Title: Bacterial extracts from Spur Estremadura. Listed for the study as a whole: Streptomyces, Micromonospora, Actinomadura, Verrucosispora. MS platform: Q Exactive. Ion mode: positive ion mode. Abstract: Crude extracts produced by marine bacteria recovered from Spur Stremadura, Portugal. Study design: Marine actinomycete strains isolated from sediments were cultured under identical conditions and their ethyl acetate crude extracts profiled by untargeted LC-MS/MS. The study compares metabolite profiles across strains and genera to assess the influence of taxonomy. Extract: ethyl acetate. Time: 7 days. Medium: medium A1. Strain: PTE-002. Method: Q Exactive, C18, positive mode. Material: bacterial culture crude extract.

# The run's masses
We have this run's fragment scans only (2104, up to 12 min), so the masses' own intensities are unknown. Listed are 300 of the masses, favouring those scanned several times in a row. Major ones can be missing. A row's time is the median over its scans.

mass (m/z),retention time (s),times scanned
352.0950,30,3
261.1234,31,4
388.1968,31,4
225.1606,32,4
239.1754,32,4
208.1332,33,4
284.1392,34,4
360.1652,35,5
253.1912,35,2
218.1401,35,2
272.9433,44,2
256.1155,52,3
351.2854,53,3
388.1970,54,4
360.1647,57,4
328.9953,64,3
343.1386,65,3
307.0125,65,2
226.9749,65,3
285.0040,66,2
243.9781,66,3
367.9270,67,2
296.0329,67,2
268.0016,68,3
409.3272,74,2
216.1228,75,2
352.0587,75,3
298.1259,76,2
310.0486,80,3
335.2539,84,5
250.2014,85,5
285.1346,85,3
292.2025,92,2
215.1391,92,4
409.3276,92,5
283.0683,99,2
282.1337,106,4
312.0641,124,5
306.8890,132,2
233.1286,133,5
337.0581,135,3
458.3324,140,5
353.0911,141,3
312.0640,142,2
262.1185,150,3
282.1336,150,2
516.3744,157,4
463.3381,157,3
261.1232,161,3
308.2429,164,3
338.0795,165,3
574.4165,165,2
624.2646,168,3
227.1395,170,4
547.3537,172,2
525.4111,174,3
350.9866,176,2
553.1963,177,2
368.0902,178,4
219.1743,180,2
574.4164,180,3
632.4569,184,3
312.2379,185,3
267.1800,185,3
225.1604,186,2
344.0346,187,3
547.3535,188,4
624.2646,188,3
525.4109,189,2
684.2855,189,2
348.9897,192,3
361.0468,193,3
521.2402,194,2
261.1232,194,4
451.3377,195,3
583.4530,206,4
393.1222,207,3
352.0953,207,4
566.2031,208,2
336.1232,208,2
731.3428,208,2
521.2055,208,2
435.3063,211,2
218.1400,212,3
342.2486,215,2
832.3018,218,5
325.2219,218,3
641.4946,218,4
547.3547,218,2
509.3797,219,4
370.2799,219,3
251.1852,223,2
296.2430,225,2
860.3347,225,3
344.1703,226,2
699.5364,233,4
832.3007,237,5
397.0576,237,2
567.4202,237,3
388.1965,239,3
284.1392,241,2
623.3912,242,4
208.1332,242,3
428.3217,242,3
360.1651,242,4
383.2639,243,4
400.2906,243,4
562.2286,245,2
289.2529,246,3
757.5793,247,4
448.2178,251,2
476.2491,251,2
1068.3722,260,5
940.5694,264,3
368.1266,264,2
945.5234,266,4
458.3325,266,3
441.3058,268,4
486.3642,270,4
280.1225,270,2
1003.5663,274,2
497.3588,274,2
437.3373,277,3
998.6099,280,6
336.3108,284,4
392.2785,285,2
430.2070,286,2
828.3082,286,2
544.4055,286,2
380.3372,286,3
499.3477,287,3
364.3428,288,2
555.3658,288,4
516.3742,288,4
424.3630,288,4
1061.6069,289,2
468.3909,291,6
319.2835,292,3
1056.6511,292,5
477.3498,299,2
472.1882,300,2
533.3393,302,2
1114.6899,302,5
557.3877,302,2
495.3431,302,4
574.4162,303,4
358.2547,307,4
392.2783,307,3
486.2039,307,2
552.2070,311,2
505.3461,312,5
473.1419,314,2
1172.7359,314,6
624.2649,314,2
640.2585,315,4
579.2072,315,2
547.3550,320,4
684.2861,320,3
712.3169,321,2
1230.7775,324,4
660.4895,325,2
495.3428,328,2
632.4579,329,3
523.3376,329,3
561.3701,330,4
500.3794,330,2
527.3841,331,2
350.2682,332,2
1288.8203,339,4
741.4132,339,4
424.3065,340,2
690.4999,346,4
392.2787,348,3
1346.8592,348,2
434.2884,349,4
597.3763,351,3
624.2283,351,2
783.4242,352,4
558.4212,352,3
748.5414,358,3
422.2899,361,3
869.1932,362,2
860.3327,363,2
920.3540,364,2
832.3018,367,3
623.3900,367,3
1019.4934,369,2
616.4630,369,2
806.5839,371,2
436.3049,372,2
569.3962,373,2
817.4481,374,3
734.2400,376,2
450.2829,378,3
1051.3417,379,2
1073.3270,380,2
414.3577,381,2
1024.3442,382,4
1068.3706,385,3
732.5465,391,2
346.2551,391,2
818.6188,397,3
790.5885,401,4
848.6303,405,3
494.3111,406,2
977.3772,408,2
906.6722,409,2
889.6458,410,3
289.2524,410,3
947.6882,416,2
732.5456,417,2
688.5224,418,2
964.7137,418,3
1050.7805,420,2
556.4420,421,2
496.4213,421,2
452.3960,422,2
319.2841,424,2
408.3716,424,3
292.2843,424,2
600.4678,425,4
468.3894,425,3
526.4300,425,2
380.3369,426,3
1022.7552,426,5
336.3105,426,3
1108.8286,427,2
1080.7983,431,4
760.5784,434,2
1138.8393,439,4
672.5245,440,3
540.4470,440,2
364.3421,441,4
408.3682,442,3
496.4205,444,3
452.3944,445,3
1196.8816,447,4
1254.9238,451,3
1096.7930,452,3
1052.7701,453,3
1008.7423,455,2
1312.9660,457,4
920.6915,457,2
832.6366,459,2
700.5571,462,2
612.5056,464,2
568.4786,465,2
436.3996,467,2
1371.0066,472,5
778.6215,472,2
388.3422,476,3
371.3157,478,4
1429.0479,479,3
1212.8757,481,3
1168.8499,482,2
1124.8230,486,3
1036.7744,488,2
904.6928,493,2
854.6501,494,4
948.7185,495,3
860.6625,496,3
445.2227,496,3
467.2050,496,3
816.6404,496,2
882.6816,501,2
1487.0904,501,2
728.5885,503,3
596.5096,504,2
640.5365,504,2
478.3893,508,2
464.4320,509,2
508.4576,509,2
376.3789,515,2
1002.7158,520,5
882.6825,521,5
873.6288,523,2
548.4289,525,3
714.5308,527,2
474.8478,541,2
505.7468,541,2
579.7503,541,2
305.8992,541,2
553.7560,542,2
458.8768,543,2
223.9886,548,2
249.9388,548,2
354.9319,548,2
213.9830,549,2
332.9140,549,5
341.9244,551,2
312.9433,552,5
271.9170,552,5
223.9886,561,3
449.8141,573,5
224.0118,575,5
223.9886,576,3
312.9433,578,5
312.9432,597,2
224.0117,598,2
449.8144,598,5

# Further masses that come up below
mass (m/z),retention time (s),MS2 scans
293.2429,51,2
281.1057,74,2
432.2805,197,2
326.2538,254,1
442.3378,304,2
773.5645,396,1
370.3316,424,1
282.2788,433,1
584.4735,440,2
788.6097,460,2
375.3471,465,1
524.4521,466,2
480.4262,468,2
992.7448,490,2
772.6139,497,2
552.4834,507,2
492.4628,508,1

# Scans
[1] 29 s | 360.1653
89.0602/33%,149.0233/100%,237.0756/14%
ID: [M+NH4]+ of C16H22O8; a weak lead is bis[2-(2-hydroxyethoxy)ethyl] benzene-1,2-dicarboxylate, O=C(OCCOCCO)c1ccccc1C(=O)OCCOCCO or something close to it. Confidence 0.52. Class: Benzene and substituted derivatives.
Possible structures for C16H22O8 [M+NH4]+ (probability):
- bis[2-(2-hydroxyethoxy)ethyl] benzene-1,2-dicarboxylate, O=C(OCCOCCO)c1ccccc1C(=O)OCCOCCO, p=0.27
- something else, p=0.73
Peak assignments:
- 89.0602 = C4H9O2+
- 149.0233 = C8H5O3+

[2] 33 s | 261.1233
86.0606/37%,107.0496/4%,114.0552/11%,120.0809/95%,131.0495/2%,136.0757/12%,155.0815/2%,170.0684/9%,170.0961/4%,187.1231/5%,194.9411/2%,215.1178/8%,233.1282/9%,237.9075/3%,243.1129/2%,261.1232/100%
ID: Level 3: C14H16N2O3 | [M+H]+ | cyclo(-L-Phe-D-6-Hyp) or isomer | O=C1C(Cc2ccccc2)NC(=O)C2(O)CCCN12 The spectrum does not separate it from cyclo(Phe-4-Hyp) (O=C1NC(Cc2ccccc2)C(=O)N2CC(O)CC12).
Peak assignments:
- 86.0606 = C4H8NO+ loss of C10H9NO2
- 114.0552 = C5H8NO2+ loss of C9H9NO
- 120.0809 = C8H10N+ loss of C6H7NO3
- 131.0495 = C9H7O+ loss of C5H10N2O2
- 170.0961 = C12H12N+ loss of C2H5NO3
- 187.1231 = C12H15N2+ loss of C2H2O3
- 215.1178 = C13H15N2O+ loss of CH2O2
- 261.1232 = C14H17N2O3+ precursor

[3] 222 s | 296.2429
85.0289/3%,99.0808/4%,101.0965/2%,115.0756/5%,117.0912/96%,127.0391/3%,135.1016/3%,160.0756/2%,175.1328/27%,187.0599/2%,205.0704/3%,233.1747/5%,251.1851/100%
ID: Tentatively CCOCC(C)OCC(C)OCC(C)OCC(C)O (C14H30O5, [M+NH4]+). Confidence 0.62. Class: Organooxygen compounds.
Possible structures for C14H30O5 [M+NH4]+ (probability):
- CCOCC(C)OCC(C)OCC(C)OCC(C)O, p=0.62
- 2-[2-[2-(2-ethoxypropoxy)propoxy]propoxy]propan-1-ol, CCOC(C)COC(C)COC(C)COC(C)CO, p=0.06
- something else, p=0.32
Peak assignments:
- 99.0808 = C6H11O+
- 115.0756 = C6H11O2+
- 117.0912 = C6H13O2+
- 233.1747 = C12H25O4+
- 251.1851 = C12H27O5+ loss of C2H7N

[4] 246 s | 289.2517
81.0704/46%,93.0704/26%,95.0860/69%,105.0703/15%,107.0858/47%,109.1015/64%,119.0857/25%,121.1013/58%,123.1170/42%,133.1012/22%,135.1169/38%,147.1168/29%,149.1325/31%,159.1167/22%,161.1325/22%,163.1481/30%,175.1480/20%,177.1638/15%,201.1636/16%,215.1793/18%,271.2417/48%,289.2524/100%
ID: [M+H-H2O]+ of C20H34O2; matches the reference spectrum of CC(=CCCC(C)C1CCC(C)C12CC=C(C)C(O)C2)CO. Stereochemistry is not determined.
Peak assignments:
- 81.0704 = C6H9+
- 93.0704 = C7H9+ loss of C13H24O
- 95.0860 = C7H11+ loss of C13H22O
- 105.0703 = C8H9+ loss of C12H24O
- 107.0858 = C8H11+ loss of C12H22O
- 109.1015 = C8H13+ loss of C12H20O
- 119.0857 = C9H11+ loss of C11H22O
- 121.1013 = C9H13+ loss of C11H20O
- 123.1170 = C9H15+ loss of C11H18O
- 133.1012 = C10H13+ loss of C10H20O
- 135.1169 = C10H15+ loss of C10H18O
- 147.1168 = C11H15+ loss of C9H18O
- 149.1325 = C11H17+ loss of C9H16O
- 159.1167 = C12H15+ loss of C8H18O
- 161.1325 = C12H17+ loss of C8H16O
- 163.1481 = C12H19+ loss of C8H14O
- 175.1480 = C13H19+ loss of C7H14O
- 177.1638 = C13H21+ loss of C7H12O
- 201.1636 = C15H21+ loss of C5H12O
- 215.1793 = C16H23+ loss of C4H10O
- 271.2417 = C20H31+ loss of H2O
- 289.2524 = C20H33O+ precursor

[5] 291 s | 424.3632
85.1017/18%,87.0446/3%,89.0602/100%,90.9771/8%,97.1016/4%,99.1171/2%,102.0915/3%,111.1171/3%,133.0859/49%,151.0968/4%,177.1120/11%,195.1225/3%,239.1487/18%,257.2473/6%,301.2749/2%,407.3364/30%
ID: Laureth-5, CCCCCCCCCCCCOCCOCCOCCOCCOCCO or a close isomer (C22H46O6, [M+NH4]+). Confidence 0.95. Class: Organooxygen compounds.
Possible structures for C22H46O6 [M+NH4]+ (probability):
- Laureth-5, CCCCCCCCCCCCOCCOCCOCCOCCOCCO, p=0.41
- something else, p=0.59
Peak assignments:
- 85.1017 = C6H13+
- 97.1016 = C7H13+
- 239.1487 = C10H23O6+ loss of C12H27N
- 407.3364 = C22H47O6+ loss of NH3

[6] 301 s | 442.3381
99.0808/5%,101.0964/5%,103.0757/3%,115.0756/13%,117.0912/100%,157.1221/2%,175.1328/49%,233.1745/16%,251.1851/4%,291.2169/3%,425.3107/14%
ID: [M+NH4]+ of C21H44O8, probably PPG (7), CC(O)COC(C)COC(C)COC(C)COC(C)COC(C)COC(C)CO. Confidence 0.76.
Possible structures for C21H44O8 [M+NH4]+ (probability):
- PPG (7), CC(O)COC(C)COC(C)COC(C)COC(C)COC(C)COC(C)CO, p=0.76
- CC(O)COCC(C)OCC(C)OCC(C)OCC(C)OCC(C)OCC(C)O, p=0.04
- something else, p=0.20
Peak assignments:
- 99.0808 = C6H11O+
- 101.0964 = C6H13O+
- 115.0756 = C6H11O2+
- 117.0912 = C6H13O2+
- 175.1328 = C9H19O3+
- 233.1745 = C12H25O4+
- 425.3107 = C21H45O8+ loss of NH3

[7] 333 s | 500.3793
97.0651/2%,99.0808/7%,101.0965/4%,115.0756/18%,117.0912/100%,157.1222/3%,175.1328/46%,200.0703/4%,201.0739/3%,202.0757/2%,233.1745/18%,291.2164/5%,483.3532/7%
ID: [M+NH4]+ of C24H50O9, probably PPG (8), CC(O)COC(C)COC(C)COC(C)COC(C)COC(C)COC(C)COC(C)CO. Confidence 0.77.
Possible structures for C24H50O9 [M+NH4]+ (probability):
- PPG (8), CC(O)COC(C)COC(C)COC(C)COC(C)COC(C)COC(C)COC(C)CO, p=0.77
- OCCCOCCCOCCCOCCCOCCCOCCCOCCCOCCCO, p=0.05
- CC(O)COC(C)COC(C)COC(C)COCC(C)OCC(C)OCC(C)OCC(C)O, p=0.04
- something else, p=0.14
Peak assignments:
- 99.0808 = C6H11O+
- 101.0965 = C6H13O+
- 115.0756 = C6H11O2+
- 117.0912 = C6H13O2+
- 175.1328 = C9H19O3+
- 233.1745 = C12H25O4+
- 483.3532 = C24H51O9+ loss of NH3

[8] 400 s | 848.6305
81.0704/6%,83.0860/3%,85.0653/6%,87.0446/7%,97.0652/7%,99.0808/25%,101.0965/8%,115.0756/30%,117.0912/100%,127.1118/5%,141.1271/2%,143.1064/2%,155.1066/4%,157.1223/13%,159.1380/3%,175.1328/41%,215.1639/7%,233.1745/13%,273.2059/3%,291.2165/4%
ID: Tentatively CC(O)COC(C)COC(C)COC(C)COC(C)COC(C)COC(C)COC(C)COC(C)COC(C)COC(C)COC(C)COC(C)COC(C)CO (C42H86O15, [M+NH4]+). Confidence 0.54.
Possible structures for C42H86O15 [M+NH4]+ (probability):
- CC(O)COC(C)COC(C)COC(C)COC(C)COC(C)COC(C)COC(C)COC(C)COC(C)COC(C)COC(C)COC(C)COC(C)CO, p=0.54
- OCCCOCCCOCCCOCCCOCCCOCCCOCCCOCCCOCCCOCCCOCCCOCCCOCCCOCCCO, p=0.08
- something else, p=0.38
Peak assignments:
- 81.0704 = C6H9+
- 85.0653 = C5H9O+
- 87.0446 = C4H7O2+
- 97.0652 = C6H9O+
- 99.0808 = C6H11O+
- 101.0965 = C6H13O+
- 115.0756 = C6H11O2+
- 117.0912 = C6H13O2+
- 127.1118 = C8H15O+
- 155.1066 = C9H15O2+
- 157.1223 = C9H17O2+
- 175.1328 = C9H19O3+
- 215.1639 = C12H23O3+
- 233.1745 = C12H25O4+
- 291.2165 = C15H31O5+

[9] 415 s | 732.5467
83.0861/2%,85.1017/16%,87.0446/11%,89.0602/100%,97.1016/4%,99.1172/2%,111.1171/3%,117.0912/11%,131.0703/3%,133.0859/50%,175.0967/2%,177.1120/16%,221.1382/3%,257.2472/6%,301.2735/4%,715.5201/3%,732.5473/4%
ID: [M+NH4]+ of C36H74O13; a weak lead is CCCCCCCCCCCCOCCOCCOCCOCCOCCOCCOCCOCCOCCOCCOCCOCCO or something close to it. Confidence 0.55. Class: Organooxygen compounds.
Peak assignments:
- 85.1017 = C6H13+
- 87.0446 = C4H7O2+
- 89.0602 = C4H9O2+
- 97.1016 = C7H13+
- 117.0912 = C6H13O2+
- 133.0859 = C6H13O3+
- 177.1120 = C8H17O4+
- 257.2472 = C16H33O2+
- 732.5473 = C36H78NO13+ precursor

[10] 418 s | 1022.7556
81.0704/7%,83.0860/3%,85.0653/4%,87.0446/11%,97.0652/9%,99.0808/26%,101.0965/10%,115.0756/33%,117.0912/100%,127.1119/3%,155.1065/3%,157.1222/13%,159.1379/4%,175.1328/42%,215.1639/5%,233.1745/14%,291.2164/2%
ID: Tentatively CC(O)COC(C)COC(C)COC(C)COC(C)COC(C)COC(C)COC(C)COC(C)COC(C)COC(C)COC(C)COC(C)COC(C)COC(C)COC(C)COC(C)CO (C51H104O18, [M+NH4]+). Confidence 0.60.
Possible structures for C51H104O18 [M+NH4]+ (probability):
- CC(O)COC(C)COC(C)COC(C)COC(C)COC(C)COC(C)COC(C)COC(C)COC(C)COC(C)COC(C)COC(C)COC(C)COC(C)COC(C)COC(C)CO, p=0.60
- something else, p=0.40
Peak assignments:
- 81.0704 = C6H9+
- 85.0653 = C5H9O+
- 87.0446 = C4H7O2+
- 97.0652 = C6H9O+
- 99.0808 = C6H11O+
- 101.0965 = C6H13O+
- 115.0756 = C6H11O2+
- 117.0912 = C6H13O2+
- 157.1222 = C9H17O2+
- 159.1379 = C9H19O2+
- 175.1328 = C9H19O3+
- 215.1639 = C12H23O3+
- 233.1745 = C12H25O4+

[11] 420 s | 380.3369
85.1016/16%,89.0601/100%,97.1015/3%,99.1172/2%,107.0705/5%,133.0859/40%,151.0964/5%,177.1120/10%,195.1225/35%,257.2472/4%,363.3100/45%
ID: [M+NH4]+ of C20H42O5; probably 3,6,9,12-Tetraoxatetracosan-1-ol, CCCCCCCCCCCCOCCOCCOCCOCCO or a near isomer. Confidence 0.73. Class: Organooxygen compounds.
Peak assignments:
- 85.1016 = C6H13+
- 107.0705 = C4H11O3+
- 151.0964 = C6H15O4+
- 195.1225 = C8H19O5+ loss of C12H27N
- 363.3100 = C20H43O5+ loss of NH3

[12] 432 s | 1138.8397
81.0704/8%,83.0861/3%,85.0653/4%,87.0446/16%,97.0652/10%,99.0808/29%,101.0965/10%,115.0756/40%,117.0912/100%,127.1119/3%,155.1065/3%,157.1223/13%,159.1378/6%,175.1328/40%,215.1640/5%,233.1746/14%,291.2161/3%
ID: Tentatively CC(O)COC(C)COC(C)COC(C)COC(C)COC(C)COC(C)COC(C)COC(C)COC(C)COC(C)COC(C)COC(C)COC(C)COC(C)COC(C)COC(C)COC(C)COC(C)CO (C57H116O20, [M+NH4]+). Confidence 0.61.
Possible structures for C57H116O20 [M+NH4]+ (probability):
- CC(O)COC(C)COC(C)COC(C)COC(C)COC(C)COC(C)COC(C)COC(C)COC(C)COC(C)COC(C)COC(C)COC(C)COC(C)COC(C)COC(C)COC(C)COC(C)CO, p=0.61
- something else, p=0.39
Peak assignments:
- 81.0704 = C6H9+
- 85.0653 = C5H9O+
- 87.0446 = C4H7O2+
- 97.0652 = C6H9O+
- 99.0808 = C6H11O+
- 101.0965 = C6H13O+
- 115.0756 = C6H11O2+
- 117.0912 = C6H13O2+
- 157.1223 = C9H17O2+
- 159.1378 = C9H19O2+
- 175.1328 = C9H19O3+
- 215.1640 = C12H23O3+
- 233.1746 = C12H25O4+

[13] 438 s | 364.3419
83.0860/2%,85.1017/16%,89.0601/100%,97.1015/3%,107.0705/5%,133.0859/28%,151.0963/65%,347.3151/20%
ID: [M+NH4]+ of C20H42O4; a weak lead is 2-[2-(2-tetradecoxyethoxy)ethoxy]ethanol, CCCCCCCCCCCCCCOCCOCCOCCO or something close to it. Confidence 0.61. Class: Organooxygen compounds.
Peak assignments:
- 85.1017 = C6H13+
- 107.0705 = C4H11O3+
- 151.0963 = C6H15O4+
- 347.3151 = C20H43O4+ loss of NH3

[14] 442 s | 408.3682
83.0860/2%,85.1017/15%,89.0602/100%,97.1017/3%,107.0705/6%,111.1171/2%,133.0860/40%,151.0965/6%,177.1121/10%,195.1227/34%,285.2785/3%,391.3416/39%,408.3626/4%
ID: [M+NH4]+ of C22H46O5; a weak lead is 2-[2-[2-(2-tetradecoxyethoxy)ethoxy]ethoxy]ethanol, CCCCCCCCCCCCCCOCCOCCOCCOCCO or something close to it. Confidence 0.69. Class: Organooxygen compounds.
Peak assignments:
- 85.1017 = C6H13+
- 107.0705 = C4H11O3+
- 151.0965 = C6H15O4+
- 195.1227 = C8H19O5+
- 391.3416 = C22H47O5+ loss of NH3

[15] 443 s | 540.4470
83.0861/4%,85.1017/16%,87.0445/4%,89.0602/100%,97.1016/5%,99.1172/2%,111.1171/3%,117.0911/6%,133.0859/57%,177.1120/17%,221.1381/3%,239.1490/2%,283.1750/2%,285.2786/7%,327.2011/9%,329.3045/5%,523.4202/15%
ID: [M+NH4]+ of C28H58O8; a weak lead is CCCCCCCCCCCCCCOCCOCCOCCOCCOCCOCCOCCO or something close to it. Confidence 0.53.
Peak assignments:
- 83.0861 = C6H11+
- 85.1017 = C6H13+
- 87.0445 = C4H7O2+
- 97.1016 = C7H13+
- 117.0911 = C6H13O2+
- 285.2786 = C18H37O2+
- 327.2011 = C14H31O8+
- 523.4202 = C28H59O8+ loss of NH3

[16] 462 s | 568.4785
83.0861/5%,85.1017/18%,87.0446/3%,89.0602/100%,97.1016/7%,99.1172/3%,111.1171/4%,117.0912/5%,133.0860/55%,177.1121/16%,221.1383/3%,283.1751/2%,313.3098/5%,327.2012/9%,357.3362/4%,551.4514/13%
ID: [M+NH4]+ of C30H62O8; a weak lead is CCCCCCCCCCCCCCCCOCCOCCOCCOCCOCCOCCOCCO or something close to it. Confidence 0.70.
Peak assignments:
- 83.0861 = C6H11+
- 85.1017 = C6H13+
- 97.1016 = C7H13+
- 111.1171 = C8H15+
- 117.0912 = C6H13O2+
- 327.2012 = C14H31O8+
- 551.4514 = C30H63O8+ loss of NH3

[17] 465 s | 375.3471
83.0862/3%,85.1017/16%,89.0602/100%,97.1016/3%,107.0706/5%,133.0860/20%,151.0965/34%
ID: [M+H]+ of C22H46O4; probably 2-[2-(2-hexadecoxyethoxy)ethoxy]ethanol, CCCCCCCCCCCCCCCCOCCOCCOCCO or a near isomer. Confidence 0.71.
Peak assignments:
- 85.1017 = C6H13+
- 107.0706 = C4H11O3+
- 151.0965 = C6H15O4+

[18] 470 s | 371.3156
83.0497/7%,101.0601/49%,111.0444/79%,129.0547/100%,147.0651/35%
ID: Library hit: Di(2-ethylhexyl) adipate; C22H42O4; [M+H]+; CCCCC(CC)COC(=O)CCCCC(=O)OCC(CC)CCCC.
Peak assignments:
- 83.0497 = C5H7O+
- 101.0601 = C5H9O2+
- 111.0444 = C6H7O2+
- 129.0547 = C6H9O3+
- 147.0651 = C6H11O4+

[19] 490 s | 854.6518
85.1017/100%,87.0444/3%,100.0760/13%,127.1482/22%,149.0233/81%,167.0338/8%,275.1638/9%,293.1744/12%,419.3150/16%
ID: [2M+NH4]+ of C26H42O4; a weak lead is Diisononyl phthalate, CC(C)CCCCCCOC(=O)c1ccccc1C(=O)OCCCCCCC(C)C or something close to it. Another ion of the same compound would help confirm this. Confidence 0.59.
Peak assignments:
- 85.1017 = C6H13+
- 100.0760 = C5H10NO+
- 127.1482 = C9H19+
- 149.0233 = C8H5O3+
- 167.0338 = C8H7O4+
- 275.1638 = C17H23O3+
- 293.1744 = C17H25O4+
- 419.3150 = C26H43O4+

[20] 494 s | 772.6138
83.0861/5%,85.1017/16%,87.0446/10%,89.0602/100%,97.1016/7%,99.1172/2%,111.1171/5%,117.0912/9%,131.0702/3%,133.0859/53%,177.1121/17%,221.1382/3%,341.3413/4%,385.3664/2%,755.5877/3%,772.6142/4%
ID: [M+NH4]+ of C40H82O12; probably CCCCCCCCCCCCCCCCCCOCCOCCOCCOCCOCCOCCOCCOCCOCCOCCOCCO or a near isomer. Confidence 0.71. Class: Organooxygen compounds.
Peak assignments:
- 83.0861 = C6H11+
- 85.1017 = C6H13+
- 87.0446 = C4H7O2+
- 89.0602 = C4H9O2+
- 97.1016 = C7H13+
- 111.1171 = C8H15+
- 117.0912 = C6H13O2+
- 133.0859 = C6H13O3+
- 177.1121 = C8H17O4+
- 341.3413 = C22H45O2+
- 772.6142 = C40H86NO12+ precursor

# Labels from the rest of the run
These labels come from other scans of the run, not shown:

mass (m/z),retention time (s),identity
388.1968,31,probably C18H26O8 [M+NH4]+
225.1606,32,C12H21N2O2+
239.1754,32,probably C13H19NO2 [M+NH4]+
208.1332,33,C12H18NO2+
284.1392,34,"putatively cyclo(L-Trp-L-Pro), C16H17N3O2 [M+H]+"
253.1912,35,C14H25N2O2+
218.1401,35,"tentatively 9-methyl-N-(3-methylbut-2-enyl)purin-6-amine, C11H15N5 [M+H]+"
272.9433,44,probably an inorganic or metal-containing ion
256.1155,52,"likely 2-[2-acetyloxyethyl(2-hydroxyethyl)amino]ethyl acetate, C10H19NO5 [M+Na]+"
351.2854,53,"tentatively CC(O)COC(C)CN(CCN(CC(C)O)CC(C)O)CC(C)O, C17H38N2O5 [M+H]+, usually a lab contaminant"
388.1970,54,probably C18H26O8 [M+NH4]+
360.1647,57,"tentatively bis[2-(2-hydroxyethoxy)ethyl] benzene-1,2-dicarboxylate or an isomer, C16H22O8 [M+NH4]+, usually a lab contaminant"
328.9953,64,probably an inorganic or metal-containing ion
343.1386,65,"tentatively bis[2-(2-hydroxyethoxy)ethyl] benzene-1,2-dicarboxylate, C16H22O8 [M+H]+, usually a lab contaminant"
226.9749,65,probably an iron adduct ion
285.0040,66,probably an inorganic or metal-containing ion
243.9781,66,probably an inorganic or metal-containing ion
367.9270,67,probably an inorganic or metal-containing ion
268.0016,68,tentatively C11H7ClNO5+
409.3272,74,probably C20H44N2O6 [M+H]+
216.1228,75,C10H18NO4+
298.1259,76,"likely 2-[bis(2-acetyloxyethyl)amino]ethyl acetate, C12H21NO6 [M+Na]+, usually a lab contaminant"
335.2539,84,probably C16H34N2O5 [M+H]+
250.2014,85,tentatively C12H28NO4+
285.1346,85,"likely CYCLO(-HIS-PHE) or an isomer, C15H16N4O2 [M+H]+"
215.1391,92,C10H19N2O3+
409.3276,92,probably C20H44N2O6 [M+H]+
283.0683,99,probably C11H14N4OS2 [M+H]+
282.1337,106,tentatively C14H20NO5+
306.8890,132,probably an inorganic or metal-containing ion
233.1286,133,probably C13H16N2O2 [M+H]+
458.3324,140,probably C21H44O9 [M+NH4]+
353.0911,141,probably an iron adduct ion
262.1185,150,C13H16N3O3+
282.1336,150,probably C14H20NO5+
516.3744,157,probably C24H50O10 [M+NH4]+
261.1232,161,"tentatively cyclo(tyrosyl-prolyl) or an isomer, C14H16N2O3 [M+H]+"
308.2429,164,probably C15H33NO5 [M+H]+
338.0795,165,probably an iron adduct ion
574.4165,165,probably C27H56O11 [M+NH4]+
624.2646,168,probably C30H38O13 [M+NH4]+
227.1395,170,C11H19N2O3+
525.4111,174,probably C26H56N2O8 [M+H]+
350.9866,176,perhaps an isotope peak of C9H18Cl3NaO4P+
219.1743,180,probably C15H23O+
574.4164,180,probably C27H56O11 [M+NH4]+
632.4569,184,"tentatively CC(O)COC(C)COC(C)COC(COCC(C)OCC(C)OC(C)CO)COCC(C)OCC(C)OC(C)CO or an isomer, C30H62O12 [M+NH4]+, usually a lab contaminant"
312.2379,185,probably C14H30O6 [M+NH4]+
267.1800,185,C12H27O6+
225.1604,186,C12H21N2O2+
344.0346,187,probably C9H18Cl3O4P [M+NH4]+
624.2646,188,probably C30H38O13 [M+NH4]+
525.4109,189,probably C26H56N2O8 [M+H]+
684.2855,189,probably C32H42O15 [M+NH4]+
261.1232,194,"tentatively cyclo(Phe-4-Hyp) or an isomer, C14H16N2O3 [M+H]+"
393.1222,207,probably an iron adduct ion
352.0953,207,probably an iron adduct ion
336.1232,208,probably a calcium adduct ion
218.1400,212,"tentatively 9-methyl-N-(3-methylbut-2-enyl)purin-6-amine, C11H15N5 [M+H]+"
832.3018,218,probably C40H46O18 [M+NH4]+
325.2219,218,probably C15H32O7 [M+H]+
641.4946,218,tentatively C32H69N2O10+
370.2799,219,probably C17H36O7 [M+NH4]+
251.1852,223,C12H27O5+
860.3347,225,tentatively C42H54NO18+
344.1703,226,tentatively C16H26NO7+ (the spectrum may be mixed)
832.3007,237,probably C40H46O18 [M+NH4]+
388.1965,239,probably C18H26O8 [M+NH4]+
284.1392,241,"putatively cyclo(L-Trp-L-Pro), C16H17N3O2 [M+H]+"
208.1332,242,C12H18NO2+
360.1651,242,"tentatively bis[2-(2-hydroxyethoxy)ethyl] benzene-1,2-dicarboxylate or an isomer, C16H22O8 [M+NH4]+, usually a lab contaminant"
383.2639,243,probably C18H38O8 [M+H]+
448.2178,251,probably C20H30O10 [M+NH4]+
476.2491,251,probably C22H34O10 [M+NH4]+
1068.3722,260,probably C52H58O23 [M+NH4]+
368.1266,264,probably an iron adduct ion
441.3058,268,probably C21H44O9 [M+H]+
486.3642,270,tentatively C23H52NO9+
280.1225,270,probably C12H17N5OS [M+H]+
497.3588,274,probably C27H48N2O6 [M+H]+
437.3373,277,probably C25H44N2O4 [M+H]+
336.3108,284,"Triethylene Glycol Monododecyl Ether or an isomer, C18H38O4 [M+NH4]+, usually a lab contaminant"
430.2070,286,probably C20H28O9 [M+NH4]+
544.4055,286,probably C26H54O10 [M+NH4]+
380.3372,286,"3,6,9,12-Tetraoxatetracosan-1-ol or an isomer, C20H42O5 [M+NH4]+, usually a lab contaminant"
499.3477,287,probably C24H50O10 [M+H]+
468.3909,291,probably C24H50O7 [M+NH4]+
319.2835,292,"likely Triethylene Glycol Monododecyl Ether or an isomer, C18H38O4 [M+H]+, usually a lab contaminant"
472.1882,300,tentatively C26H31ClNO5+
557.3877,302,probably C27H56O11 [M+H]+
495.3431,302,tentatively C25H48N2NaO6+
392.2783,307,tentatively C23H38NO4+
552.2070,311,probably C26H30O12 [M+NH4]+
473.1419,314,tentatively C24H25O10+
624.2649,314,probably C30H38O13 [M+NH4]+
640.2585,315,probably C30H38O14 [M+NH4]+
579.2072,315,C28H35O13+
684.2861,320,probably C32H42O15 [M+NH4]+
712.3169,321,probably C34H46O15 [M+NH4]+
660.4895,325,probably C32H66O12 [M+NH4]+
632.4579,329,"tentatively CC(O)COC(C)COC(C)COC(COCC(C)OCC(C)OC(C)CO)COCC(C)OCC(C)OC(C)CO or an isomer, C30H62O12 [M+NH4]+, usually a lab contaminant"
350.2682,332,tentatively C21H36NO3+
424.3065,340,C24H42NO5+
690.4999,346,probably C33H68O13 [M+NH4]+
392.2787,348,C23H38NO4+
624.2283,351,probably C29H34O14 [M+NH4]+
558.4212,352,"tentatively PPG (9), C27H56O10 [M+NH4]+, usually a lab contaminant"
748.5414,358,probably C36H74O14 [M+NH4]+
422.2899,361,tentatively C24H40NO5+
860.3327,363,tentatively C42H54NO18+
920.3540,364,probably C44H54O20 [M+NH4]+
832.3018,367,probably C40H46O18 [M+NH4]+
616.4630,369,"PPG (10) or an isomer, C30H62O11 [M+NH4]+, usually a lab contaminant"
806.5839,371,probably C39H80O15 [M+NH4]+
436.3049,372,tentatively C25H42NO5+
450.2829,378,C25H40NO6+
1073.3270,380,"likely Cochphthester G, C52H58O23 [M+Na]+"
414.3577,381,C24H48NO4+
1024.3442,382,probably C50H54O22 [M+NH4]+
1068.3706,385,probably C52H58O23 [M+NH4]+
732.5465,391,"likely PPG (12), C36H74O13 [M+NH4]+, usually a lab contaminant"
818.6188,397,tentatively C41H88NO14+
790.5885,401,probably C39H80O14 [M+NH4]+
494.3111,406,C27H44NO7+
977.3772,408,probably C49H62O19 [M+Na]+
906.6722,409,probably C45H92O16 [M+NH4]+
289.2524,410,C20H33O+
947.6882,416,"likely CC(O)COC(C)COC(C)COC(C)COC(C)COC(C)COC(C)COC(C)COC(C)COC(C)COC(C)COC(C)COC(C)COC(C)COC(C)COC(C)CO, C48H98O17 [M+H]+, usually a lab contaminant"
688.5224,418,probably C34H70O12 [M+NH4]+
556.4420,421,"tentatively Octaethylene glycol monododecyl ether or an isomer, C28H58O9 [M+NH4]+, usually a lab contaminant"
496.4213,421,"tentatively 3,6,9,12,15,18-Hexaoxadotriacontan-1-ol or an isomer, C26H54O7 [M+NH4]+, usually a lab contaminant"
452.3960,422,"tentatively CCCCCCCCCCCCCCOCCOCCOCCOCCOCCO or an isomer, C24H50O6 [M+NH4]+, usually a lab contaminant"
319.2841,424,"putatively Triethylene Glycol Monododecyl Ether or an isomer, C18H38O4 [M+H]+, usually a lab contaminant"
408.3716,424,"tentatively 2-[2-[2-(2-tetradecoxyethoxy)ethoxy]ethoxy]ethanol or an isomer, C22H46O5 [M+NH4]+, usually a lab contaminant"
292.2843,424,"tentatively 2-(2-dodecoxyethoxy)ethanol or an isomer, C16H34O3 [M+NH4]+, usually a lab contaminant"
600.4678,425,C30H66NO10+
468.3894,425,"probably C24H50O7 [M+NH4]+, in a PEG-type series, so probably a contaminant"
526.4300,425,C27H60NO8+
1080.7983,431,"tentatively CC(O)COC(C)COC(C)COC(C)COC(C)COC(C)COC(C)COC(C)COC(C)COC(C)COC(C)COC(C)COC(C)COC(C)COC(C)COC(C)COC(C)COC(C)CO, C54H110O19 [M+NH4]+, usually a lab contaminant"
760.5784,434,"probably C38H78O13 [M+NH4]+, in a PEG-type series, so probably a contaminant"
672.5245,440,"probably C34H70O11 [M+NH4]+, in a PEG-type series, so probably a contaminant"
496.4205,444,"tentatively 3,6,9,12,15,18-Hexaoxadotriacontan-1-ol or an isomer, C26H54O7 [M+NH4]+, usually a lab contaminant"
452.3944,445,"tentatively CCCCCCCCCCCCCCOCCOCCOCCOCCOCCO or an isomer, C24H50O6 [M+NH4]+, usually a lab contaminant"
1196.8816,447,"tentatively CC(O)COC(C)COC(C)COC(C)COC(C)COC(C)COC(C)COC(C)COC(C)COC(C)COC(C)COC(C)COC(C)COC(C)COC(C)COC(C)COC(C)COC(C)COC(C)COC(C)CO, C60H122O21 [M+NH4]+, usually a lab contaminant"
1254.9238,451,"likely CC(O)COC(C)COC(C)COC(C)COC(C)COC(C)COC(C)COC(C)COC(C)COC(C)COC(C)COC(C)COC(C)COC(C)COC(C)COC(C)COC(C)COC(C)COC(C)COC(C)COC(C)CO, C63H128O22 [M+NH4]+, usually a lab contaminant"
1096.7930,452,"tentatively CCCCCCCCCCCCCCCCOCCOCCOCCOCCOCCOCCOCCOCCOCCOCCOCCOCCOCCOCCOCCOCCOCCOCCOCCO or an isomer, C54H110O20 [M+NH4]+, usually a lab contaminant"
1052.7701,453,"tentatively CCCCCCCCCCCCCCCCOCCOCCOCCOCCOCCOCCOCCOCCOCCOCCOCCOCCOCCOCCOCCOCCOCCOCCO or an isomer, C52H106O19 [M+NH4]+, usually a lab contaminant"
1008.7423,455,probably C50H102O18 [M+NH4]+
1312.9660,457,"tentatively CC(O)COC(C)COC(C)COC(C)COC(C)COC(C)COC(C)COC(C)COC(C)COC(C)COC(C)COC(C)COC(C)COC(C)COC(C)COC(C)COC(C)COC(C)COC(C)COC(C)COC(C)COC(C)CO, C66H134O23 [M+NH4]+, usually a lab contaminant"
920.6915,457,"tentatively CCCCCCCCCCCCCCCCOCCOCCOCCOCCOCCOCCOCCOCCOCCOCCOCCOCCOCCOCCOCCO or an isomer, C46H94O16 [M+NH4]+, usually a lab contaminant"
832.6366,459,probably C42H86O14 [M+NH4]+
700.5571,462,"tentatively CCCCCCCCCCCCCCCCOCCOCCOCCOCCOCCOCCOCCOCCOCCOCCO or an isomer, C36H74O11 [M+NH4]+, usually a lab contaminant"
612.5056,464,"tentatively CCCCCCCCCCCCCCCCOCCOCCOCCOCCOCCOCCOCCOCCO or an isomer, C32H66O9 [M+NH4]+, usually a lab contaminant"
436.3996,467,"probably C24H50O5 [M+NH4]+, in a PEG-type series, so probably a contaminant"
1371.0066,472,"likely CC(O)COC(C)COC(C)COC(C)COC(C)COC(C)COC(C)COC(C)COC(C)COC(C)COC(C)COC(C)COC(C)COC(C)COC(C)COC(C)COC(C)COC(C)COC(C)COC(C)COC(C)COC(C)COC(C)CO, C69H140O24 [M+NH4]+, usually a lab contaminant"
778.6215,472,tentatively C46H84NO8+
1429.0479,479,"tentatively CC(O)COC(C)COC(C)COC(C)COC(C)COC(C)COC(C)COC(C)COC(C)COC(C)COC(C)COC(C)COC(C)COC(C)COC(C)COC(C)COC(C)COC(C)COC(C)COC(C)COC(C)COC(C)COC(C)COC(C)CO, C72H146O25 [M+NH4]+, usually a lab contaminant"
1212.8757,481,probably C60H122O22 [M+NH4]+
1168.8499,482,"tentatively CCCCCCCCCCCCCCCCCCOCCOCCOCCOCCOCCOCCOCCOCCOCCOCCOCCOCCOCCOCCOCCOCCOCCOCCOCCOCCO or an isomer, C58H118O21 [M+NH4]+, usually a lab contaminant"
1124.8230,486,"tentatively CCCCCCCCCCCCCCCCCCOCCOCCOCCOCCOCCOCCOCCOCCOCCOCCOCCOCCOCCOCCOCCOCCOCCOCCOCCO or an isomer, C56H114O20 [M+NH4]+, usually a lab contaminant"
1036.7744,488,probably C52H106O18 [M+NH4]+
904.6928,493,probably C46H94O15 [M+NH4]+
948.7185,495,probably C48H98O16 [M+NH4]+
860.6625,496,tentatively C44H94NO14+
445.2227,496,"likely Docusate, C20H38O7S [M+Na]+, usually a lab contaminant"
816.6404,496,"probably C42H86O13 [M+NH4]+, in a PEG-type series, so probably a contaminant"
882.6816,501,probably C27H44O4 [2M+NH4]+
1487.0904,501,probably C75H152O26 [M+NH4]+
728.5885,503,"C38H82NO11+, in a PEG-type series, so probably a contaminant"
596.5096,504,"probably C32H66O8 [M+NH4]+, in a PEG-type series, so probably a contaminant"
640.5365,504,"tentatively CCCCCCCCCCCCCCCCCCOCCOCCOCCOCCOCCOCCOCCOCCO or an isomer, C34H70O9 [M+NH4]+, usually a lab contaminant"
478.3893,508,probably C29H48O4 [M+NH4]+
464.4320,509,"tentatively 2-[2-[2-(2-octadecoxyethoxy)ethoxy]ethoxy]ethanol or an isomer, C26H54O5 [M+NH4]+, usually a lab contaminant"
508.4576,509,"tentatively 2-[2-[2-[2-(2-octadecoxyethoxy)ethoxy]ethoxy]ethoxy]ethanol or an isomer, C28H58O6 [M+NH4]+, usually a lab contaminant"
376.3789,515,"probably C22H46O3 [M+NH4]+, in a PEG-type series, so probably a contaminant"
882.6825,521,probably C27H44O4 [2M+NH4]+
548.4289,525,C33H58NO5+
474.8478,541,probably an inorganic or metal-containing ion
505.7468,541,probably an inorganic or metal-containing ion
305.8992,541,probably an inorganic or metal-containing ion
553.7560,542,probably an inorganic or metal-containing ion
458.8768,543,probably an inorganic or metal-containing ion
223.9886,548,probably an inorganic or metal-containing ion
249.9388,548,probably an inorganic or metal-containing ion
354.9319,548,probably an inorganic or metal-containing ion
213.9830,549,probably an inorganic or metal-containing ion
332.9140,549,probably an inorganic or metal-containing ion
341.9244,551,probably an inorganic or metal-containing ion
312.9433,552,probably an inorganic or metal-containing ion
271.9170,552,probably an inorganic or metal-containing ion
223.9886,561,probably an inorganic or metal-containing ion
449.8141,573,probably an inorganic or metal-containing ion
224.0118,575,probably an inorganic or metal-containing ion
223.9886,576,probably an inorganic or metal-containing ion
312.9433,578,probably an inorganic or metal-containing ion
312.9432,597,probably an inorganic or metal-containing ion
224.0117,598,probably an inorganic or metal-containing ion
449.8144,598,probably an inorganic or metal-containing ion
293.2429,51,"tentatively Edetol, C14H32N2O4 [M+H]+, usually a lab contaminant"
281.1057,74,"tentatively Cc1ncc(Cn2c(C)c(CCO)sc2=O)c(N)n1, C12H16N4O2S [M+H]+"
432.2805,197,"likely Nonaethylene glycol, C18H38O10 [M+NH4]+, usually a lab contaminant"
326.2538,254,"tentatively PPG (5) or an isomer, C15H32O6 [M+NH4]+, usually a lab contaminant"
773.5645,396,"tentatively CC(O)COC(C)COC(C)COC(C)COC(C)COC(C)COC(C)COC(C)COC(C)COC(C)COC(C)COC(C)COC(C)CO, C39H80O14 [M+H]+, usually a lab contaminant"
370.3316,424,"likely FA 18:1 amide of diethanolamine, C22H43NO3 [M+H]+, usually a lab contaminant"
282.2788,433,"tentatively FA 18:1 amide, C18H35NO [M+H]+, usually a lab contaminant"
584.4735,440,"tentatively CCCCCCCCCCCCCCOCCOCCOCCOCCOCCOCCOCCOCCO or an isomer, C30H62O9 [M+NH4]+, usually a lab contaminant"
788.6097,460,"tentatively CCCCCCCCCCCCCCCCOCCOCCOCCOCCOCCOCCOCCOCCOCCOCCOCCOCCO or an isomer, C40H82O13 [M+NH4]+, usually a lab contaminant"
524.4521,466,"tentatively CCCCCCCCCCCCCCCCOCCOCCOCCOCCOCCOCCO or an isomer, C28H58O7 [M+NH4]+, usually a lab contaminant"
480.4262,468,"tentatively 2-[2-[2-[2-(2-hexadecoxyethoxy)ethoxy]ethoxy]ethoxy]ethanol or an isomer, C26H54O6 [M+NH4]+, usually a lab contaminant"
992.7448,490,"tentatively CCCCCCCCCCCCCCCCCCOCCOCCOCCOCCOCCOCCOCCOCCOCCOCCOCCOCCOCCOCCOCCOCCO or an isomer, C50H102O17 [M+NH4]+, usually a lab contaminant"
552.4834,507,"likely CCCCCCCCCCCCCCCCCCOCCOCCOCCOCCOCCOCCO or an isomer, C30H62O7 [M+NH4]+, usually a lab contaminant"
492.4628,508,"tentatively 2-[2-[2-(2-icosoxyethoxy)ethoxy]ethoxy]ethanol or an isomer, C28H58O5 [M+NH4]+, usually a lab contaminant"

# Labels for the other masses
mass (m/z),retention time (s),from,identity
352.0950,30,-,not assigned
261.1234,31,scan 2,"tentatively cyclo(-L-Phe-D-6-Hyp) or an isomer, C14H16N2O3 [M+H]+"
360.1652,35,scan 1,"tentatively bis[2-(2-hydroxyethoxy)ethyl] benzene-1,2-dicarboxylate or an isomer, C16H22O8 [M+NH4]+, usually a lab contaminant"
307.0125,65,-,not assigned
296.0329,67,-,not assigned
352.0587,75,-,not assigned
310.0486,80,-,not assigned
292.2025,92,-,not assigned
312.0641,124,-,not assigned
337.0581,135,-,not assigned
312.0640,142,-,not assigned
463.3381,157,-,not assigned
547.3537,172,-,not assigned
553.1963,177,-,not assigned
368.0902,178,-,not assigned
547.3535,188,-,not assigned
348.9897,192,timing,probably [M+Na]+ of the molecule that gives 344.0346 (C9H18Cl3O4P)
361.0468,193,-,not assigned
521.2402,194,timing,probably [2M+H]+ of the molecule that gives 261.1232 (tentatively cyclo(Phe-4-Hyp) or an isomer)
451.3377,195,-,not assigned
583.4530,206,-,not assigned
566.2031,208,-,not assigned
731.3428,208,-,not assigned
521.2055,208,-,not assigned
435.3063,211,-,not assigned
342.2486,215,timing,probably [M+NH4]+ of the molecule that gives 325.2219 (C15H32O7)
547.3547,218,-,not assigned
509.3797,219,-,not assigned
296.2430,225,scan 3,"tentatively CCOCC(C)OCC(C)OCC(C)OCC(C)O, C14H30O5 [M+NH4]+, usually a lab contaminant"
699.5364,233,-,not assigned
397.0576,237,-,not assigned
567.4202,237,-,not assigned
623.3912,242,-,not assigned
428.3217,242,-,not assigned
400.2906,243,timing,probably [M+NH4]+ of the molecule that gives 383.2639 (C18H38O8)
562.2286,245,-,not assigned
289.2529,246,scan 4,"putatively CC(=CCCC(C)C1CCC(C)C12CC=C(C)C(O)C2)CO, C20H34O2 [M+H-H2O]+"
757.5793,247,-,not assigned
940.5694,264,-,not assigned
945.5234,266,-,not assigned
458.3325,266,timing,probably [M+NH4]+ of the molecule that gives 441.3058 (C21H44O9)
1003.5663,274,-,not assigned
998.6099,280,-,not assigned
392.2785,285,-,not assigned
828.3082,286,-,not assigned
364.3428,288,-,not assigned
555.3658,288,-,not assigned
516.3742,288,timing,probably [M+NH4]+ of the molecule that gives 499.3477 (C24H50O10)
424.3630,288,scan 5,"Laureth-5 or an isomer, C22H46O6 [M+NH4]+, usually a lab contaminant"
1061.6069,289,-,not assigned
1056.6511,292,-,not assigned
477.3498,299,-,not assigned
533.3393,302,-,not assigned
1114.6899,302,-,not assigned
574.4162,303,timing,probably [M+NH4]+ of the molecule that gives 557.3877 (C27H56O11)
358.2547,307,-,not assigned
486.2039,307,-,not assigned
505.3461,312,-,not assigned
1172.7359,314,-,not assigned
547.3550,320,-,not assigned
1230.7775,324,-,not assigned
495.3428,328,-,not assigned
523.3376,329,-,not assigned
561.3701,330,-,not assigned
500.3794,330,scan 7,"likely PPG (8), C24H50O9 [M+NH4]+, usually a lab contaminant"
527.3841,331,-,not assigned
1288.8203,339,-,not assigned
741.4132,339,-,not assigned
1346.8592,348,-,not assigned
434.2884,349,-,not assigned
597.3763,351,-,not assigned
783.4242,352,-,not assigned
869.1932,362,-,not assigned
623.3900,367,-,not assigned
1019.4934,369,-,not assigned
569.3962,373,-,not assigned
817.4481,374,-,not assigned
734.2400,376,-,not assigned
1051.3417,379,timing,probably [M+H]+ of the molecule that gives 1073.3270 (likely Cochphthester G)
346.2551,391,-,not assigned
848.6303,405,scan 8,"tentatively CC(O)COC(C)COC(C)COC(C)COC(C)COC(C)COC(C)COC(C)COC(C)COC(C)COC(C)COC(C)COC(C)COC(C)CO, C42H86O15 [M+NH4]+, usually a lab contaminant"
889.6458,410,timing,probably [M+H]+ of the molecule that gives 906.6722 (C45H92O16)
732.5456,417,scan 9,"tentatively CCCCCCCCCCCCOCCOCCOCCOCCOCCOCCOCCOCCOCCOCCOCCOCCO or an isomer, C36H74O13 [M+NH4]+, usually a lab contaminant"
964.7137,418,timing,"probably [M+NH4]+ of the molecule that gives 947.6882 (C48H98O17), usually a lab contaminant"
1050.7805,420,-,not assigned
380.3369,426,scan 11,"likely 3,6,9,12-Tetraoxatetracosan-1-ol or an isomer, C20H42O5 [M+NH4]+, usually a lab contaminant"
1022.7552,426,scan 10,"tentatively CC(O)COC(C)COC(C)COC(C)COC(C)COC(C)COC(C)COC(C)COC(C)COC(C)COC(C)COC(C)COC(C)COC(C)COC(C)COC(C)COC(C)CO, C51H104O18 [M+NH4]+, usually a lab contaminant"
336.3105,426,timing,"probably [M+NH4]+ of the molecule that gives 319.2841 (putatively Triethylene Glycol Monododecyl Ether or an isomer), usually a lab contaminant"
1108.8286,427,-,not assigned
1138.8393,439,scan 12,"tentatively CC(O)COC(C)COC(C)COC(C)COC(C)COC(C)COC(C)COC(C)COC(C)COC(C)COC(C)COC(C)COC(C)COC(C)COC(C)COC(C)COC(C)COC(C)COC(C)CO, C57H116O20 [M+NH4]+, usually a lab contaminant"
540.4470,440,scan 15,"tentatively CCCCCCCCCCCCCCOCCOCCOCCOCCOCCOCCOCCO or an isomer, C28H58O8 [M+NH4]+, usually a lab contaminant"
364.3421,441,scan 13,"tentatively 2-[2-(2-tetradecoxyethoxy)ethoxy]ethanol or an isomer, C20H42O4 [M+NH4]+, usually a lab contaminant"
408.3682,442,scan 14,"tentatively 2-[2-[2-(2-tetradecoxyethoxy)ethoxy]ethoxy]ethanol or an isomer, C22H46O5 [M+NH4]+, usually a lab contaminant"
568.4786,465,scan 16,"tentatively CCCCCCCCCCCCCCCCOCCOCCOCCOCCOCCOCCOCCO or an isomer, C30H62O8 [M+NH4]+, usually a lab contaminant"
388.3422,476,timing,"probably [M+NH4]+ of the molecule that gives 371.3157 (putatively Di(2-ethylhexyl) adipate), usually a lab contaminant"
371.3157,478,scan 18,"putatively Di(2-ethylhexyl) adipate, C22H42O4 [M+H]+, usually a lab contaminant"
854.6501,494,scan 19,"tentatively Diisononyl phthalate or an isomer, C26H42O4 [2M+NH4]+, usually a lab contaminant"
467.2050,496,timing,"probably [M+2Na-H]+ of the molecule that gives 445.2227 (likely Docusate), usually a lab contaminant"
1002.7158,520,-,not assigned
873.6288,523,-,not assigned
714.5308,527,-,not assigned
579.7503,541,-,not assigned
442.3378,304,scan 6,"likely PPG (7), C21H44O8 [M+NH4]+, usually a lab contaminant"
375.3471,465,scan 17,"likely 2-[2-(2-hexadecoxyethoxy)ethoxy]ethanol or an isomer, C22H46O4 [M+H]+, usually a lab contaminant"
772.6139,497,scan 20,"likely CCCCCCCCCCCCCCCCCCOCCOCCOCCOCCOCCOCCOCCOCCOCCOCCOCCO or an isomer, C40H82O12 [M+NH4]+, usually a lab contaminant"

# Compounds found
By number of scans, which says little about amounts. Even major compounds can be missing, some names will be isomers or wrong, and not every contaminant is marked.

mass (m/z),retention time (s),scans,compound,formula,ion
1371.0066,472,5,"likely CC(O)COC(C)COC(C)COC(C)COC(C)COC(C)COC(C)COC(C)COC(C)COC(C)COC(C)COC(C)COC(C)COC(C)COC(C)COC(C)COC(C)COC(C)COC(C)COC(C)COC(C)COC(C)COC(C)CO, usually a lab contaminant",C69H140O24,[M+NH4]+
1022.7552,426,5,"tentatively CC(O)COC(C)COC(C)COC(C)COC(C)COC(C)COC(C)COC(C)COC(C)COC(C)COC(C)COC(C)COC(C)COC(C)COC(C)COC(C)COC(C)CO, usually a lab contaminant",C51H104O18,[M+NH4]+
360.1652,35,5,"tentatively bis[2-(2-hydroxyethoxy)ethyl] benzene-1,2-dicarboxylate or an isomer, usually a lab contaminant",C16H22O8,[M+NH4]+
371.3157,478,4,"putatively Di(2-ethylhexyl) adipate, usually a lab contaminant",C22H42O4,[M+H]+
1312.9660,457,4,"tentatively CC(O)COC(C)COC(C)COC(C)COC(C)COC(C)COC(C)COC(C)COC(C)COC(C)COC(C)COC(C)COC(C)COC(C)COC(C)COC(C)COC(C)COC(C)COC(C)COC(C)COC(C)COC(C)CO, usually a lab contaminant",C66H134O23,[M+NH4]+
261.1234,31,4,tentatively cyclo(-L-Phe-D-6-Hyp) or an isomer,C14H16N2O3,[M+H]+
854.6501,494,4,"tentatively Diisononyl phthalate or an isomer, usually a lab contaminant",C26H42O4,[2M+NH4]+
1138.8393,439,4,"tentatively CC(O)COC(C)COC(C)COC(C)COC(C)COC(C)COC(C)COC(C)COC(C)COC(C)COC(C)COC(C)COC(C)COC(C)COC(C)COC(C)COC(C)COC(C)COC(C)CO, usually a lab contaminant",C57H116O20,[M+NH4]+
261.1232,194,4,tentatively cyclo(Phe-4-Hyp) or an isomer,C14H16N2O3,[M+H]+
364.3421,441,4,"tentatively 2-[2-(2-tetradecoxyethoxy)ethoxy]ethanol or an isomer, usually a lab contaminant",C20H42O4,[M+NH4]+
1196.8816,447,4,"tentatively CC(O)COC(C)COC(C)COC(C)COC(C)COC(C)COC(C)COC(C)COC(C)COC(C)COC(C)COC(C)COC(C)COC(C)COC(C)COC(C)COC(C)COC(C)COC(C)COC(C)CO, usually a lab contaminant",C60H122O21,[M+NH4]+
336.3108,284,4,"Triethylene Glycol Monododecyl Ether or an isomer, usually a lab contaminant",C18H38O4,[M+NH4]+
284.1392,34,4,putatively cyclo(L-Trp-L-Pro),C16H17N3O2,[M+H]+
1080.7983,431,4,"tentatively CC(O)COC(C)COC(C)COC(C)COC(C)COC(C)COC(C)COC(C)COC(C)COC(C)COC(C)COC(C)COC(C)COC(C)COC(C)COC(C)COC(C)COC(C)CO, usually a lab contaminant",C54H110O19,[M+NH4]+
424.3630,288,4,"Laureth-5 or an isomer, usually a lab contaminant",C22H46O6,[M+NH4]+
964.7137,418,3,"likely CC(O)COC(C)COC(C)COC(C)COC(C)COC(C)COC(C)COC(C)COC(C)COC(C)COC(C)COC(C)COC(C)COC(C)COC(C)COC(C)CO, usually a lab contaminant",C48H98O17,probably [M+NH4]+
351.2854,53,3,"tentatively CC(O)COC(C)CN(CCN(CC(C)O)CC(C)O)CC(C)O, usually a lab contaminant",C17H38N2O5,[M+H]+
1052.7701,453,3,"tentatively CCCCCCCCCCCCCCCCOCCOCCOCCOCCOCCOCCOCCOCCOCCOCCOCCOCCOCCOCCOCCOCCOCCOCCO or an isomer, usually a lab contaminant",C52H106O19,[M+NH4]+
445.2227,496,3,"likely Docusate, usually a lab contaminant",C20H38O7S,[M+Na]+
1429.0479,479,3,"tentatively CC(O)COC(C)COC(C)COC(C)COC(C)COC(C)COC(C)COC(C)COC(C)COC(C)COC(C)COC(C)COC(C)COC(C)COC(C)COC(C)COC(C)COC(C)COC(C)COC(C)COC(C)COC(C)COC(C)COC(C)CO, usually a lab contaminant",C72H146O25,[M+NH4]+
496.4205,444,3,"tentatively 3,6,9,12,15,18-Hexaoxadotriacontan-1-ol or an isomer, usually a lab contaminant",C26H54O7,[M+NH4]+
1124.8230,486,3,"tentatively CCCCCCCCCCCCCCCCCCOCCOCCOCCOCCOCCOCCOCCOCCOCCOCCOCCOCCOCCOCCOCCOCCOCCOCCOCCO or an isomer, usually a lab contaminant",C56H114O20,[M+NH4]+
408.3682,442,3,"tentatively 2-[2-[2-(2-tetradecoxyethoxy)ethoxy]ethoxy]ethanol or an isomer, usually a lab contaminant",C22H46O5,[M+NH4]+
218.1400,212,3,tentatively 9-methyl-N-(3-methylbut-2-enyl)purin-6-amine,C11H15N5,[M+H]+
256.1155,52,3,likely 2-[2-acetyloxyethyl(2-hydroxyethyl)amino]ethyl acetate,C10H19NO5,[M+Na]+
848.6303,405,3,"tentatively CC(O)COC(C)COC(C)COC(C)COC(C)COC(C)COC(C)COC(C)COC(C)COC(C)COC(C)COC(C)COC(C)COC(C)CO, usually a lab contaminant",C42H86O15,[M+NH4]+
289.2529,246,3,putatively CC(=CCCC(C)C1CCC(C)C12CC=C(C)C(O)C2)CO,C20H34O2,[M+H-H2O]+
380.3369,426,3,"likely 3,6,9,12-Tetraoxatetracosan-1-ol or an isomer, usually a lab contaminant",C20H42O5,[M+NH4]+
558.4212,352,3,"tentatively PPG (9), usually a lab contaminant",C27H56O10,[M+NH4]+
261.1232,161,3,tentatively cyclo(tyrosyl-prolyl) or an isomer,C14H16N2O3,[M+H]+
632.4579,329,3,"tentatively CC(O)COC(C)COC(C)COC(COCC(C)OCC(C)OC(C)CO)COCC(C)OCC(C)OC(C)CO or an isomer, usually a lab contaminant",C30H62O12,[M+NH4]+
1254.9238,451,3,"likely CC(O)COC(C)COC(C)COC(C)COC(C)COC(C)COC(C)COC(C)COC(C)COC(C)COC(C)COC(C)COC(C)COC(C)COC(C)COC(C)COC(C)COC(C)COC(C)COC(C)COC(C)CO, usually a lab contaminant",C63H128O22,[M+NH4]+
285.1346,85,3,likely CYCLO(-HIS-PHE) or an isomer,C15H16N4O2,[M+H]+
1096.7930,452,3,"tentatively CCCCCCCCCCCCCCCCOCCOCCOCCOCCOCCOCCOCCOCCOCCOCCOCCOCCOCCOCCOCCOCCOCCOCCOCCO or an isomer, usually a lab contaminant",C54H110O20,[M+NH4]+
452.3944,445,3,"tentatively CCCCCCCCCCCCCCOCCOCCOCCOCCOCCO or an isomer, usually a lab contaminant",C24H50O6,[M+NH4]+
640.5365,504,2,"tentatively CCCCCCCCCCCCCCCCCCOCCOCCOCCOCCOCCOCCOCCOCCO or an isomer, usually a lab contaminant",C34H70O9,[M+NH4]+
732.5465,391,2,"likely PPG (12), usually a lab contaminant",C36H74O13,[M+NH4]+
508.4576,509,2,"tentatively 2-[2-[2-[2-(2-octadecoxyethoxy)ethoxy]ethoxy]ethoxy]ethanol or an isomer, usually a lab contaminant",C28H58O6,[M+NH4]+
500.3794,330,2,"likely PPG (8), usually a lab contaminant",C24H50O9,[M+NH4]+
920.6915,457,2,"tentatively CCCCCCCCCCCCCCCCOCCOCCOCCOCCOCCOCCOCCOCCOCCOCCOCCOCCOCCOCCOCCO or an isomer, usually a lab contaminant",C46H94O16,[M+NH4]+
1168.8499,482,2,"tentatively CCCCCCCCCCCCCCCCCCOCCOCCOCCOCCOCCOCCOCCOCCOCCOCCOCCOCCOCCOCCOCCOCCOCCOCCOCCOCCO or an isomer, usually a lab contaminant",C58H118O21,[M+NH4]+
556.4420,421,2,"tentatively Octaethylene glycol monododecyl ether or an isomer, usually a lab contaminant",C28H58O9,[M+NH4]+
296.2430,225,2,"tentatively CCOCC(C)OCC(C)OCC(C)OCC(C)O, usually a lab contaminant",C14H30O5,[M+NH4]+
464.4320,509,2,"tentatively 2-[2-[2-(2-octadecoxyethoxy)ethoxy]ethoxy]ethanol or an isomer, usually a lab contaminant",C26H54O5,[M+NH4]+
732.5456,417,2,"tentatively CCCCCCCCCCCCOCCOCCOCCOCCOCCOCCOCCOCCOCCOCCOCCOCCO or an isomer, usually a lab contaminant",C36H74O13,[M+NH4]+
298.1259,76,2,"likely 2-[bis(2-acetyloxyethyl)amino]ethyl acetate, usually a lab contaminant",C12H21NO6,[M+Na]+
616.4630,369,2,"PPG (10) or an isomer, usually a lab contaminant",C30H62O11,[M+NH4]+
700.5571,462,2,"tentatively CCCCCCCCCCCCCCCCOCCOCCOCCOCCOCCOCCOCCOCCOCCOCCO or an isomer, usually a lab contaminant",C36H74O11,[M+NH4]+
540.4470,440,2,"tentatively CCCCCCCCCCCCCCOCCOCCOCCOCCOCCOCCOCCO or an isomer, usually a lab contaminant",C28H58O8,[M+NH4]+
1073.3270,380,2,likely Cochphthester G,C52H58O23,[M+Na]+
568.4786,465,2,"tentatively CCCCCCCCCCCCCCCCOCCOCCOCCOCCOCCOCCOCCO or an isomer, usually a lab contaminant",C30H62O8,[M+NH4]+
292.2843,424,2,"tentatively 2-(2-dodecoxyethoxy)ethanol or an isomer, usually a lab contaminant",C16H34O3,[M+NH4]+
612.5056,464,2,"tentatively CCCCCCCCCCCCCCCCOCCOCCOCCOCCOCCOCCOCCOCCO or an isomer, usually a lab contaminant",C32H66O9,[M+NH4]+
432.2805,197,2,"likely Nonaethylene glycol, usually a lab contaminant",C18H38O10,[M+NH4]+
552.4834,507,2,"likely CCCCCCCCCCCCCCCCCCOCCOCCOCCOCCOCCOCCO or an isomer, usually a lab contaminant",C30H62O7,[M+NH4]+
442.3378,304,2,"likely PPG (7), usually a lab contaminant",C21H44O8,[M+NH4]+
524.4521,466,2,"tentatively CCCCCCCCCCCCCCCCOCCOCCOCCOCCOCCOCCO or an isomer, usually a lab contaminant",C28H58O7,[M+NH4]+
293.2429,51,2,"tentatively Edetol, usually a lab contaminant",C14H32N2O4,[M+H]+
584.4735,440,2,"tentatively CCCCCCCCCCCCCCOCCOCCOCCOCCOCCOCCOCCOCCO or an isomer, usually a lab contaminant",C30H62O9,[M+NH4]+
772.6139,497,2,"likely CCCCCCCCCCCCCCCCCCOCCOCCOCCOCCOCCOCCOCCOCCOCCOCCOCCO or an isomer, usually a lab contaminant",C40H82O12,[M+NH4]+
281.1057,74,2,tentatively Cc1ncc(Cn2c(C)c(CCO)sc2=O)c(N)n1,C12H16N4O2S,[M+H]+
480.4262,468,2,"tentatively 2-[2-[2-[2-(2-hexadecoxyethoxy)ethoxy]ethoxy]ethoxy]ethanol or an isomer, usually a lab contaminant",C26H54O6,[M+NH4]+
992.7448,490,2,"tentatively CCCCCCCCCCCCCCCCCCOCCOCCOCCOCCOCCOCCOCCOCCOCCOCCOCCOCCOCCOCCOCCOCCO or an isomer, usually a lab contaminant",C50H102O17,[M+NH4]+
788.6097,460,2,"tentatively CCCCCCCCCCCCCCCCOCCOCCOCCOCCOCCOCCOCCOCCOCCOCCOCCOCCO or an isomer, usually a lab contaminant",C40H82O13,[M+NH4]+
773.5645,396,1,"tentatively CC(O)COC(C)COC(C)COC(C)COC(C)COC(C)COC(C)COC(C)COC(C)COC(C)COC(C)COC(C)COC(C)CO, usually a lab contaminant",C39H80O14,[M+H]+
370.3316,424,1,"likely FA 18:1 amide of diethanolamine, usually a lab contaminant",C22H43NO3,[M+H]+
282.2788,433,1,"tentatively FA 18:1 amide, usually a lab contaminant",C18H35NO,[M+H]+
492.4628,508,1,"tentatively 2-[2-[2-(2-icosoxyethoxy)ethoxy]ethoxy]ethanol or an isomer, usually a lab contaminant",C28H58O5,[M+NH4]+
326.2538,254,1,"tentatively PPG (5) or an isomer, usually a lab contaminant",C15H32O6,[M+NH4]+
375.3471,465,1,"likely 2-[2-(2-hexadecoxyethoxy)ethoxy]ethanol or an isomer, usually a lab contaminant",C22H46O4,[M+H]+